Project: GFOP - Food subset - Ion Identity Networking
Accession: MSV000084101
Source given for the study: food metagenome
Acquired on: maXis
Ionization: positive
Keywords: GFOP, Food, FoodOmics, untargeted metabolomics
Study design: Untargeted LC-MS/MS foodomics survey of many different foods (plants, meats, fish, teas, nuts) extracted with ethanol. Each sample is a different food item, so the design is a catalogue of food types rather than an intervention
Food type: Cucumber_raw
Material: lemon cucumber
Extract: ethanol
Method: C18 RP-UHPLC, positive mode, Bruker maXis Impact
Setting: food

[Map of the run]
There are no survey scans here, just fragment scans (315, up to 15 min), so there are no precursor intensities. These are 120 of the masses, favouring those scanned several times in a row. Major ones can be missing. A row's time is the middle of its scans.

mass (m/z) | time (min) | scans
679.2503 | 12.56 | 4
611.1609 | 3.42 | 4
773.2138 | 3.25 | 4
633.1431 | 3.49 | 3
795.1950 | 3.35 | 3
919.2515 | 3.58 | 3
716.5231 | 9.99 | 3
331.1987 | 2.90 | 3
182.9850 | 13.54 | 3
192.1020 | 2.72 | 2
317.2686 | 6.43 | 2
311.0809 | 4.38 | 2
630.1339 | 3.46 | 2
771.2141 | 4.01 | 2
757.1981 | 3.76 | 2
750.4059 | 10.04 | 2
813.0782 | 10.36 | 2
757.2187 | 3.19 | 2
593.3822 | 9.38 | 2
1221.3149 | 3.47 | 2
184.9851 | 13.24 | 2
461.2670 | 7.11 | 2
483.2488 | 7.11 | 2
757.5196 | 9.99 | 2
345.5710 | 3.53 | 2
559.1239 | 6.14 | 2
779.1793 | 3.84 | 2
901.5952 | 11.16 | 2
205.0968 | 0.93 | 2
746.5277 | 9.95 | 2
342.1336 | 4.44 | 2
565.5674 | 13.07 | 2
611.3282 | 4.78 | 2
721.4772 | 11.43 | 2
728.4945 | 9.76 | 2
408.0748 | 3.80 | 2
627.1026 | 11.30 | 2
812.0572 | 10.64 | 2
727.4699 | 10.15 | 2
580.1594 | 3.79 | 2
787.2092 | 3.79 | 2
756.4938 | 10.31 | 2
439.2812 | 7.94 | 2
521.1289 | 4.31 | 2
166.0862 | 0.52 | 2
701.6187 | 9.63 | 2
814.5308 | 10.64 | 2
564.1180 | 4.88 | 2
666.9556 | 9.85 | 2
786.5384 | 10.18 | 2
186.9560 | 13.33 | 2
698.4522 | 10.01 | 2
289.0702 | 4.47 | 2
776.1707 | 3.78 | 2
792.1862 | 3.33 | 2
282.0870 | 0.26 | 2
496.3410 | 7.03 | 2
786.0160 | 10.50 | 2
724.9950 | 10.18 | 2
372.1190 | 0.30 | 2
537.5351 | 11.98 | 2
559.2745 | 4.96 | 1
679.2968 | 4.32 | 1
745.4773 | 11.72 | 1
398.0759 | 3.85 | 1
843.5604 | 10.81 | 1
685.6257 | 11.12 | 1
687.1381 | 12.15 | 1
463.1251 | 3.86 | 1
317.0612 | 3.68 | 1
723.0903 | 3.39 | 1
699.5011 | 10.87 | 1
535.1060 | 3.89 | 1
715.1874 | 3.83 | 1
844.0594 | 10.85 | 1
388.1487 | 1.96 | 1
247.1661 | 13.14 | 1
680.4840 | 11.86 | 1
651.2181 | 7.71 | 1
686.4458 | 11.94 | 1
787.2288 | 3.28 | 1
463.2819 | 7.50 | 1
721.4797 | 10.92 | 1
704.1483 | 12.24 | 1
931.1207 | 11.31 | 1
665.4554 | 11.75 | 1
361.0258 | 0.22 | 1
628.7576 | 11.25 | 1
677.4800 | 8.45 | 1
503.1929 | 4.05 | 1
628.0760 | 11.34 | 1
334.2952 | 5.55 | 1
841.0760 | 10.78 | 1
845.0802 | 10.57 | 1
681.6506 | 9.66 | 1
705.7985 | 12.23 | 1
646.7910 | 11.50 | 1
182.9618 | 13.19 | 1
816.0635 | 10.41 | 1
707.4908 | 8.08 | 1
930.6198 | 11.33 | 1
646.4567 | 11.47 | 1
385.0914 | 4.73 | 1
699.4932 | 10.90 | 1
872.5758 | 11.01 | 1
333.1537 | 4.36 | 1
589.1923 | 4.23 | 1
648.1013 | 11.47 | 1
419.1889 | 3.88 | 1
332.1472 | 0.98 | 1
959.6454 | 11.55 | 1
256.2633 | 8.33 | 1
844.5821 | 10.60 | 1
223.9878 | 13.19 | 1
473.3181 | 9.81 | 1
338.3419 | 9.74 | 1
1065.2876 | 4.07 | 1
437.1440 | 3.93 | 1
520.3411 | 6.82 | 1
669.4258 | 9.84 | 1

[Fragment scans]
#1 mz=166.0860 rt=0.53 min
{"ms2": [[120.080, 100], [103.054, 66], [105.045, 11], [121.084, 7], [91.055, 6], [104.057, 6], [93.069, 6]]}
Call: Level 2: Phenylalanine | C9H11NO2 | [M+H]+ | NC(Cc1ccccc1)C(=O)O No standard was run, so an isomer is possible. Class: Organic acids and derivatives / Carboxylic acids and derivatives.

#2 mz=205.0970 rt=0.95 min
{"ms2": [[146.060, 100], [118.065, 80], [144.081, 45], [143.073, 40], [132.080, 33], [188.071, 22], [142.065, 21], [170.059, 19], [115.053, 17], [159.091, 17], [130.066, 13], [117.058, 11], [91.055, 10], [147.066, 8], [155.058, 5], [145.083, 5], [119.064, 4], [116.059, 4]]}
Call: Assigned product ions: 146.060 C9H8NO+, 144.081 C10H10N+, 132.080 C9H10N+, 118.065 C8H8N+. [M+H]+, C11H12N2O2, NC(Cc1c[nH]c2ccccc12)C(=O)O, Tryptophan [level 2] Isomers are not excluded. Compound class: Indoles and derivatives.

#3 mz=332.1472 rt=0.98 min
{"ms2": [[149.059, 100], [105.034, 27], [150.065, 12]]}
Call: [M+NH4]+ of C18H18O5: Diethylene glycol dibenzoate, O=C(OCCOCCOC(=O)c1ccccc1)c1ccccc1. Class: Benzene and substituted derivatives.
Possible structures for C18H18O5 [M+NH4]+ (probability):
Diethylene glycol dibenzoate, O=C(OCCOCCOC(=O)c1ccccc1)c1ccccc1 (0.97)
something else (0.03)

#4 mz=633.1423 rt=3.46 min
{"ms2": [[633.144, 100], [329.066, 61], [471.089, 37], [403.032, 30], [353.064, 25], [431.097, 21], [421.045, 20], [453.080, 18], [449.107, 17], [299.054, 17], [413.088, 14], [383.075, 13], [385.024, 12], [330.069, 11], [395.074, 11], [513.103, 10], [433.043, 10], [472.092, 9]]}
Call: Likely 2''-O-Galactopyranosylorientin, O=c1cc(-c2ccc(O)c(O)c2)oc2c(C3OC(CO)C(O)C(O)C3OC3OC(CO)C(O)C(O)C3O)c(O)cc(O)c12 or a close isomer (C27H30O16, [M+Na]+). Class: Flavonoids.
Possible structures for C27H30O16 [M+Na]+ (probability):
2''-O-Galactopyranosylorientin, O=c1cc(-c2ccc(O)c(O)c2)oc2c(C3OC(CO)C(O)C(O)C3OC3OC(CO)C(O)C(O)C3O)c(O)cc(O)c12 (0.16)
Lutonarin, O=c1cc(-c2ccc(O)c(O)c2)oc2cc(OC3OC(CO)C(O)C(O)C3O)c(C3OC(CO)C(O)C(O)C3O)c(O)c12 (0.04)
something else (0.80)

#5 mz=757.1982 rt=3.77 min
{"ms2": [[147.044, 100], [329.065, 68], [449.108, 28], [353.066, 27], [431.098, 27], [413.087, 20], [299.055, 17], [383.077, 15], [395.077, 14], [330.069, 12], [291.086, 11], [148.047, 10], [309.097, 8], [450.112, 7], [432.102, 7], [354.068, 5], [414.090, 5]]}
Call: Peaks explained: 449.108 C21H21O11+, 329.065 C17H13O7+, 147.044 C9H7O2+. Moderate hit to Isoorientin-2''-O-(6'''-(E)-P-coumaroyl)-glucoside, O=C(C=Cc1ccc(O)cc1)OCC1OC(OC2C(c3c(O)cc4oc(-c5ccc(O)c(O)c5)cc(=O)c4c3O)OC(CO)C(O)C2O)C(O)C(O)C1O; C36H36O18 as [M+H]+. The formula is firmer than the structure. (Phenylpropanoids and polyketides / Flavonoids)

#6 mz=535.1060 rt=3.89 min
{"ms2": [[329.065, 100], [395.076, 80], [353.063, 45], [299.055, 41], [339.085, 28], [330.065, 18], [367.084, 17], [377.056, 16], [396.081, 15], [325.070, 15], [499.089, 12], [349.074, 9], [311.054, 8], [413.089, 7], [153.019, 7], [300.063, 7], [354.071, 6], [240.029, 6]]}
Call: [M+H]+ of C24H22O14; best candidate, uncertain: O=C(O)CC(=O)OCC1OC(c2c(O)cc3oc(-c4ccc(O)c(O)c4)cc(=O)c3c2O)C(O)C(O)C1O.
Possible structures for C24H22O14 [M+H]+ (probability):
O=C(O)CC(=O)OCC1OC(c2c(O)cc3oc(-c4ccc(O)c(O)c4)cc(=O)c3c2O)C(O)C(O)C1O (0.52)
something else (0.48)

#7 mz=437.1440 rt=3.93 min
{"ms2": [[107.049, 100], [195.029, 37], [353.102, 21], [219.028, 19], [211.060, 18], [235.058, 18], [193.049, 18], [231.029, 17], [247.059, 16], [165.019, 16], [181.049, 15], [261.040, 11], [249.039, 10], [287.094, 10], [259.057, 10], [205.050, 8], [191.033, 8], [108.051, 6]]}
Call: Likely Nothofagin, O=C(CCc1ccc(O)cc1)c1c(O)cc(O)c(C2OC(CO)C(O)C(O)C2O)c1O or a close isomer (C21H24O10, [M+H]+).
Possible structures for C21H24O10 [M+H]+ (probability):
Nothofagin, O=C(CCc1ccc(O)cc1)c1c(O)cc(O)c(C2OC(CO)C(O)C(O)C2O)c1O (0.29)
something else (0.71)

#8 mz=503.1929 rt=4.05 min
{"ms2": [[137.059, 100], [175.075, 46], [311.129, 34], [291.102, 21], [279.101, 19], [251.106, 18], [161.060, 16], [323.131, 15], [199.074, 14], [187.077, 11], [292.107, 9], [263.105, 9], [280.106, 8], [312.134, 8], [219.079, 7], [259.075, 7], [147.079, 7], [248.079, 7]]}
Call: [M+H-H2O]+, C26H32O11, COc1cc(C2Oc3c(OC)cc(C=CCO)cc3C2CO)ccc1OC1OC(CO)C(O)C(O)C1O, Dehydrodiconiferyl alcohol 4-O-beta-D-glucopyranoside [level 2] Isomers are not excluded. Belongs to Phenylpropanoids and polyketides / 2-arylbenzofuran flavonoids.

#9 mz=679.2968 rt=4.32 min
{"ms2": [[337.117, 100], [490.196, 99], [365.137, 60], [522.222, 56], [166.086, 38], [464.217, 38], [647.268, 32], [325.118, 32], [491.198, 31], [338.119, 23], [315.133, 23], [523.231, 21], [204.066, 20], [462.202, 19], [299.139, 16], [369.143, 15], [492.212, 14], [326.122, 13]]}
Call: [M+H]+ of C35H42N4O10; best candidate, uncertain: Hv-NCC-1, COC(=O)C1C(=O)c2c([nH]c(Cc3[nH]c(C=O)c(C)c3CCO)c2C)C1c1[nH]c(CC2NC(=O)C(C(O)CO)=C2C)c(C)c1CCC(=O)O. Class: Tetrapyrroles and derivatives.
Possible structures for C35H42N4O10 [M+H]+ (probability):
Hv-NCC-1, COC(=O)C1C(=O)c2c([nH]c(Cc3[nH]c(C=O)c(C)c3CCO)c2C)C1c1[nH]c(CC2NC(=O)C(C(O)CO)=C2C)c(C)c1CCC(=O)O (0.67)
something else (0.33)

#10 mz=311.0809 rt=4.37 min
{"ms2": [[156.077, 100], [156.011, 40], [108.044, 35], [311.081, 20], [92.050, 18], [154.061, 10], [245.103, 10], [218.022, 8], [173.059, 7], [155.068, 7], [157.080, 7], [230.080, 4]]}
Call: Fragments: 156.077 C6H10N3O2+, 156.011 C6H6NO2S+, 108.044 C6H6NO+, 92.050 C6H6N+. Likely Sulfadimethoxine, COc1cc(NS(=O)(=O)c2ccc(N)cc2)nc(OC)n1 (C12H14N4O4S, [M+H]+). Class: Benzene and substituted derivatives.
Possible structures for C12H14N4O4S [M+H]+ (probability):
Sulfadimethoxine, COc1cc(NS(=O)(=O)c2ccc(N)cc2)nc(OC)n1 (0.79)
sulphamoprine, COc1cc(OC)nc(NS(=O)(=O)c2ccc(N)cc2)n1 (0.09)
Sulfadoxine, COc1ncnc(NS(=O)(=O)c2ccc(N)cc2)c1OC (0.05)
something else (0.07)

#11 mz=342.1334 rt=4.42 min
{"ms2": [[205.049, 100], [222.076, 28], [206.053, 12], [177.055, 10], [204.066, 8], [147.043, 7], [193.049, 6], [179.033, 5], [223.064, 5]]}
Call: Likely O=C1CC(c2ccc(O)cc2)Oc2cc(O)c(C3CCCN3)c(O)c21 (C19H19NO5, [M+H]+). Class: Flavonoids.
Possible structures for C19H19NO5 [M+H]+ (probability):
O=C1CC(c2ccc(O)cc2)Oc2cc(O)c(C3CCCN3)c(O)c21 (0.77)
something else (0.23)

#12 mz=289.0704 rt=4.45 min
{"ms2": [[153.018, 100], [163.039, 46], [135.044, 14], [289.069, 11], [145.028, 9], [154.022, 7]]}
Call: Fragment formulas: 163.039 C9H7O3+, 153.018 C7H5O4+. C15H12O6, seen as [M+H]+. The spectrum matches Eriodictyol, O=C1CC(c2ccc(O)c(O)c2)Oc2cc(O)cc(O)c21 (MSI level 2). Could also be O=C1c2cc(O)cc(O)c2OCC1c1ccc(O)c(O)c1. Class: Phenylpropanoids and polyketides / Flavonoids.

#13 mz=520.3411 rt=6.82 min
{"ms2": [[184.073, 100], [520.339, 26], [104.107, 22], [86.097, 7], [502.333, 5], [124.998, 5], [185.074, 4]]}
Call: Peaks explained: 184.073 C5H15NO4P+, 104.107 C5H14NO+, 86.097 C5H12N+. Fragments are those of a lysophosphatidylcholine. Mass fits LPC 18:2, C26H50NO7P, as [M+H]+.

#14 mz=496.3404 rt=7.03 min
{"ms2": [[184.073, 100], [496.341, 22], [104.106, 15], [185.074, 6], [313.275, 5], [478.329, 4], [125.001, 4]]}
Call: lysophosphatidylcholine; LPC 16:0; C24H50NO7P; [M+H]+. The spectrum gives chain length, not branching or attachment site.

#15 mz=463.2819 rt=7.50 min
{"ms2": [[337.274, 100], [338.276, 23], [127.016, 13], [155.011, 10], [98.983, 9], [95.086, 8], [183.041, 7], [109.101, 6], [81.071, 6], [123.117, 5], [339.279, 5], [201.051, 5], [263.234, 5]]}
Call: Tentatively CCCCCC=CCC=CCCCCCCCC(=O)OCC(O)COP(=O)(O)OCC or a related isomer (C23H43O7P, [M+H]+). Class: Glycerophospholipids.
Possible structures for C23H43O7P [M+H]+ (probability):
CCCCCC=CCC=CCCCCCCCC(=O)OCC(O)COP(=O)(O)OCC (0.41)
CCCCCC=CCC=CCCCCCCCC(=O)OC(CO)COP(=O)(O)OCC (in silico) (0.05)
something else (0.54)

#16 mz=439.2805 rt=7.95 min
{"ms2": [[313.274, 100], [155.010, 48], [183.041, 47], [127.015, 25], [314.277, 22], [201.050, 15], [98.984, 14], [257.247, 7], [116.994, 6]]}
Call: Tentatively CCCCCCCCCCCCCCCC(=O)OCC(O)COP(=O)(O)OCC or a related isomer (C21H43O7P, [M+H]+). Class: Glycerophospholipids.

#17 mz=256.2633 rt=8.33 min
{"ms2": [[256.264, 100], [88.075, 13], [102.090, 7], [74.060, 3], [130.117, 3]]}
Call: Assigned product ions: 88.075 C4H10NO+, 74.060 C3H8NO+. Likely Palmitamide, CCCCCCCCCCCCCCCC(N)=O or a close isomer (C16H33NO, [M+H]+).
Possible structures for C16H33NO [M+H]+ (probability):
Palmitamide, CCCCCCCCCCCCCCCC(N)=O (0.44)
something else (0.56)

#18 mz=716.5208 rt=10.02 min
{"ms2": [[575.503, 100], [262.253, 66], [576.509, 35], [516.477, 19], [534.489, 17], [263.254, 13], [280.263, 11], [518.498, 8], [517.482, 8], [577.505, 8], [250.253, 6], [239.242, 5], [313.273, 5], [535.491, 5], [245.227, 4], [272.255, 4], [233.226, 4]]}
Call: Fragments are those of a phosphatidylethanolamine. Mass fits PE 34:2, C39H74NO8P, as [M+H]+. Only the total of carbons and double bonds is known.

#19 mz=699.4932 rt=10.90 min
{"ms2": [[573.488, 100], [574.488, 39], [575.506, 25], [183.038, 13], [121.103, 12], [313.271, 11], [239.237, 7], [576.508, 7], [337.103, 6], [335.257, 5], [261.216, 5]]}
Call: Assigned ions: 573.488 C37H65O4+, 335.257 C21H35O3+, 239.237 C16H31O+. Tentatively CCC=CCC=CCC=CCCCCCCCC(=O)OC(COC(=O)CCCCCCCCCCCCCCC)COP(=O)(O)OCC or a related isomer (C39H71O8P, [M+H]+). Class: Glycerophospholipids.

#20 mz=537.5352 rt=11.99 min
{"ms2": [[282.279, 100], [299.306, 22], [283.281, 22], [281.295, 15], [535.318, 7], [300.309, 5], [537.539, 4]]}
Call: Tentatively N-[2-(hexadecanoylamino)ethyl]hexadecanamide, CCCCCCCCCCCCCCCC(=O)NCCNC(=O)CCCCCCCCCCCCCCC or a related isomer (C34H68N2O2, [M+H]+). Class: Fatty Acyls.

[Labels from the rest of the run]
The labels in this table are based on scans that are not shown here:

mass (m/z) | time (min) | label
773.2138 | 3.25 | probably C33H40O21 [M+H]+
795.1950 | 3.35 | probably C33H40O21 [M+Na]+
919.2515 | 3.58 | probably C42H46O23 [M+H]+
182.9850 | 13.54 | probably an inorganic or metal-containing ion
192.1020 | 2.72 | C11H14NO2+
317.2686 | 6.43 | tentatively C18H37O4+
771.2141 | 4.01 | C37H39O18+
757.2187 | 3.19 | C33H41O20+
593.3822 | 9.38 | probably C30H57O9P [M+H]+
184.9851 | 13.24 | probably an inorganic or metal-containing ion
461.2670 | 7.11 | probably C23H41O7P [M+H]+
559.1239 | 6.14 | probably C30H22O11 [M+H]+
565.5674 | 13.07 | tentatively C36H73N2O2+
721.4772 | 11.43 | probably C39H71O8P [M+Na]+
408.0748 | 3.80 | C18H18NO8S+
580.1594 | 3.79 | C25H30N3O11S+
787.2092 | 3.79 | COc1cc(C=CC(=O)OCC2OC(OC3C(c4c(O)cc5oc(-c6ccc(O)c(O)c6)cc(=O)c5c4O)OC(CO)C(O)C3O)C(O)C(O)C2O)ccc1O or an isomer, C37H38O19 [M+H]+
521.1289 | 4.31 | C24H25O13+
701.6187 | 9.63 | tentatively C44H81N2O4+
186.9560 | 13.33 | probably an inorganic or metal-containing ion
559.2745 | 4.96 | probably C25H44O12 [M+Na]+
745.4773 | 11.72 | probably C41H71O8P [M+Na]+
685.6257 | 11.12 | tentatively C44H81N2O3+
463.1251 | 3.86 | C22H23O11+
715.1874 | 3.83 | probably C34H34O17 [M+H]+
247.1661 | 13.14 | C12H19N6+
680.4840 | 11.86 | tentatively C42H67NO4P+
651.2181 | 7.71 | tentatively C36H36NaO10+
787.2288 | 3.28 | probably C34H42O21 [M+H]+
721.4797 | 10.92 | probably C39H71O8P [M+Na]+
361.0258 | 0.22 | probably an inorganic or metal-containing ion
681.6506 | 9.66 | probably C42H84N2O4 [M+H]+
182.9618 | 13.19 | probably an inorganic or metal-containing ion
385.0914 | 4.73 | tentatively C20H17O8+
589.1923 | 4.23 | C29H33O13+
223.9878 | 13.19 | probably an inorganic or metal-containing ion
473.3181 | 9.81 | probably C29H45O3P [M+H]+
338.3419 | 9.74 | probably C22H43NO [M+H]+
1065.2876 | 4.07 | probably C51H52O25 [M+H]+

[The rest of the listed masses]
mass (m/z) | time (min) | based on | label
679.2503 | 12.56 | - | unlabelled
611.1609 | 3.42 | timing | probably [M+H]+ of the molecule that gives 633.1431 (likely 2''-O-Galactopyranosylorientin or an isomer)
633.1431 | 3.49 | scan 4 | likely 2''-O-Galactopyranosylorientin or an isomer, C27H30O16 [M+Na]+
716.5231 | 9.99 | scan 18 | PE 34:2, C39H74NO8P [M+H]+
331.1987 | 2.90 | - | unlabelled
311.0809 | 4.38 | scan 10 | likely Sulfadimethoxine, C12H14N4O4S [M+H]+, often an added standard
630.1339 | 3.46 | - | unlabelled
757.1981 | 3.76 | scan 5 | tentatively Isoorientin-2''-O-(6'''-(E)-P-coumaroyl)-glucoside or an isomer, C36H36O18 [M+H]+
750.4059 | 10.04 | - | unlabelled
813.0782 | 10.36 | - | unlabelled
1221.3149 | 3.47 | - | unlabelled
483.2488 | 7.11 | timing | probably [M+Na]+ of the molecule that gives 461.2670 (C23H41O7P)
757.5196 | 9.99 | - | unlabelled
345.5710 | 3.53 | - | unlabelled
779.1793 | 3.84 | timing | probably [M+Na]+ of the molecule that gives 757.1981 (C36H36O18)
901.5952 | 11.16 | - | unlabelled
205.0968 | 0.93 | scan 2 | putatively Tryptophan, C11H12N2O2 [M+H]+
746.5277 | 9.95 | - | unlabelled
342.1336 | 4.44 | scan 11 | likely O=C1CC(c2ccc(O)cc2)Oc2cc(O)c(C3CCCN3)c(O)c21, C19H19NO5 [M+H]+
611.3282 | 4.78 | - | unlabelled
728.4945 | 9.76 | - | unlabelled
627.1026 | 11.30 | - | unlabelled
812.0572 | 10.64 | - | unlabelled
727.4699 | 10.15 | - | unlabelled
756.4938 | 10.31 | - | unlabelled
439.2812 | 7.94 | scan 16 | tentatively CCCCCCCCCCCCCCCC(=O)OCC(O)COP(=O)(O)OCC or an isomer, C21H43O7P [M+H]+
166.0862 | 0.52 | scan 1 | putatively Phenylalanine, C9H11NO2 [M+H]+
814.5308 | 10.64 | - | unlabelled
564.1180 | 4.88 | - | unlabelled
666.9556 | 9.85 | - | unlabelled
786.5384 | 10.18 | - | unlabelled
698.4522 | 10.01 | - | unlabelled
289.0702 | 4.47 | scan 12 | putatively Eriodictyol or an isomer, C15H12O6 [M+H]+
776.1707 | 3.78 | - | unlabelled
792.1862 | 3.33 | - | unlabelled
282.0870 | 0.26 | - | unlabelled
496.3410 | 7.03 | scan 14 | LPC 16:0, C24H50NO7P [M+H]+
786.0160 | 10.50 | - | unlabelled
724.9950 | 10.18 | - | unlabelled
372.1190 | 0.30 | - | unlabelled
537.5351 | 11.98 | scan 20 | tentatively N-[2-(hexadecanoylamino)ethyl]hexadecanamide or an isomer, C34H68N2O2 [M+H]+, usually a lab contaminant
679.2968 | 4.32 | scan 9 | tentatively Hv-NCC-1, C35H42N4O10 [M+H]+
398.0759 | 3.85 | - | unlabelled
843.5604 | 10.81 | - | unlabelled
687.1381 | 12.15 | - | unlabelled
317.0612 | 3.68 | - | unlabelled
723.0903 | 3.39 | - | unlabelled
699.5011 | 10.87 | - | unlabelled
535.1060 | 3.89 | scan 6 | tentatively O=C(O)CC(=O)OCC1OC(c2c(O)cc3oc(-c4ccc(O)c(O)c4)cc(=O)c3c2O)C(O)C(O)C1O, C24H22O14 [M+H]+
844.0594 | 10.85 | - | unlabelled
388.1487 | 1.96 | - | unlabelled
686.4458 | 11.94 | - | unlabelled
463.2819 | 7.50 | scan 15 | tentatively CCCCCC=CCC=CCCCCCCCC(=O)OCC(O)COP(=O)(O)OCC or an isomer, C23H43O7P [M+H]+
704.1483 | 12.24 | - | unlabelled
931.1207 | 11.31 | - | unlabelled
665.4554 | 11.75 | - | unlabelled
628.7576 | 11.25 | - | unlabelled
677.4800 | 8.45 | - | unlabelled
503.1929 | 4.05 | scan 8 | putatively Dehydrodiconiferyl alcohol 4-O-beta-D-glucopyranoside or an isomer, C26H32O11 [M+H-H2O]+
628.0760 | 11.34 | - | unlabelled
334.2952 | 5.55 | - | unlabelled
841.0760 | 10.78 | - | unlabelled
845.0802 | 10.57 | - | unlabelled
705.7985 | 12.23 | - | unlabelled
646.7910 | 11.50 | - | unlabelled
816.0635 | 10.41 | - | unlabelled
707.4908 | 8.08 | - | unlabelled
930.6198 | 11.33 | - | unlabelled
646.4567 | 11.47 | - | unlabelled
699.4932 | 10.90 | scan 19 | tentatively CCC=CCC=CCC=CCCCCCCCC(=O)OC(COC(=O)CCCCCCCCCCCCCCC)COP(=O)(O)OCC or an isomer, C39H71O8P [M+H]+
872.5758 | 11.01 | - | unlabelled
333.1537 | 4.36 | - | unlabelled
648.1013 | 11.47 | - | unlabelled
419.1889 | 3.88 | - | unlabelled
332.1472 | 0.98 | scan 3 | Diethylene glycol dibenzoate, C18H18O5 [M+NH4]+, usually a lab contaminant
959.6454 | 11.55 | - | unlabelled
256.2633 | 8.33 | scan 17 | likely Palmitamide or an isomer, C16H33NO [M+H]+, usually a lab contaminant
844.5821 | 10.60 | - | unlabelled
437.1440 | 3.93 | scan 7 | likely Nothofagin or an isomer, C21H24O10 [M+H]+
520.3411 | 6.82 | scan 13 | LPC 18:2, C26H50NO7P [M+H]+
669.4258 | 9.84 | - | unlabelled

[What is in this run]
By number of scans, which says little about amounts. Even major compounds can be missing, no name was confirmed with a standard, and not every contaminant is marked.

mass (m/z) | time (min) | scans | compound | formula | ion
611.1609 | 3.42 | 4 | likely 2''-O-Galactopyranosylorientin or an isomer | C27H30O16 | probably [M+H]+
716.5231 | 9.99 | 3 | PE 34:2 | C39H74NO8P | [M+H]+
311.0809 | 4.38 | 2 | likely Sulfadimethoxine, often an added standard | C12H14N4O4S | [M+H]+
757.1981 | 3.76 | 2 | tentatively Isoorientin-2''-O-(6'''-(E)-P-coumaroyl)-glucoside or an isomer | C36H36O18 | [M+H]+
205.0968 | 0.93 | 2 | putatively Tryptophan | C11H12N2O2 | [M+H]+
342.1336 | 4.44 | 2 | likely O=C1CC(c2ccc(O)cc2)Oc2cc(O)c(C3CCCN3)c(O)c21 | C19H19NO5 | [M+H]+
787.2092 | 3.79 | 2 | COc1cc(C=CC(=O)OCC2OC(OC3C(c4c(O)cc5oc(-c6ccc(O)c(O)c6)cc(=O)c5c4O)OC(CO)C(O)C3O)C(O)C(O)C2O)ccc1O or an isomer | C37H38O19 | [M+H]+
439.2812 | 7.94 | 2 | tentatively CCCCCCCCCCCCCCCC(=O)OCC(O)COP(=O)(O)OCC or an isomer | C21H43O7P | [M+H]+
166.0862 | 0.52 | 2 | putatively Phenylalanine | C9H11NO2 | [M+H]+
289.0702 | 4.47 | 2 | putatively Eriodictyol or an isomer | C15H12O6 | [M+H]+
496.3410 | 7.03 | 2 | LPC 16:0 | C24H50NO7P | [M+H]+
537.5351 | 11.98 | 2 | tentatively N-[2-(hexadecanoylamino)ethyl]hexadecanamide or an isomer, usually a lab contaminant | C34H68N2O2 | [M+H]+
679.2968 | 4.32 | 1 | tentatively Hv-NCC-1 | C35H42N4O10 | [M+H]+
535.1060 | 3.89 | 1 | tentatively O=C(O)CC(=O)OCC1OC(c2c(O)cc3oc(-c4ccc(O)c(O)c4)cc(=O)c3c2O)C(O)C(O)C1O | C24H22O14 | [M+H]+
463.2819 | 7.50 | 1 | tentatively CCCCCC=CCC=CCCCCCCCC(=O)OCC(O)COP(=O)(O)OCC or an isomer | C23H43O7P | [M+H]+
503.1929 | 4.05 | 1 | putatively Dehydrodiconiferyl alcohol 4-O-beta-D-glucopyranoside or an isomer | C26H32O11 | [M+H-H2O]+
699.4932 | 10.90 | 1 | tentatively CCC=CCC=CCC=CCCCCCCCC(=O)OC(COC(=O)CCCCCCCCCCCCCCC)COP(=O)(O)OCC or an isomer | C39H71O8P | [M+H]+
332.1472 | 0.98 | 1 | Diethylene glycol dibenzoate, usually a lab contaminant | C18H18O5 | [M+NH4]+
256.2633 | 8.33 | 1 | likely Palmitamide or an isomer, usually a lab contaminant | C16H33NO | [M+H]+
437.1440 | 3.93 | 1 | likely Nothofagin or an isomer | C21H24O10 | [M+H]+
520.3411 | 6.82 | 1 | LPC 18:2 | C26H50NO7P | [M+H]+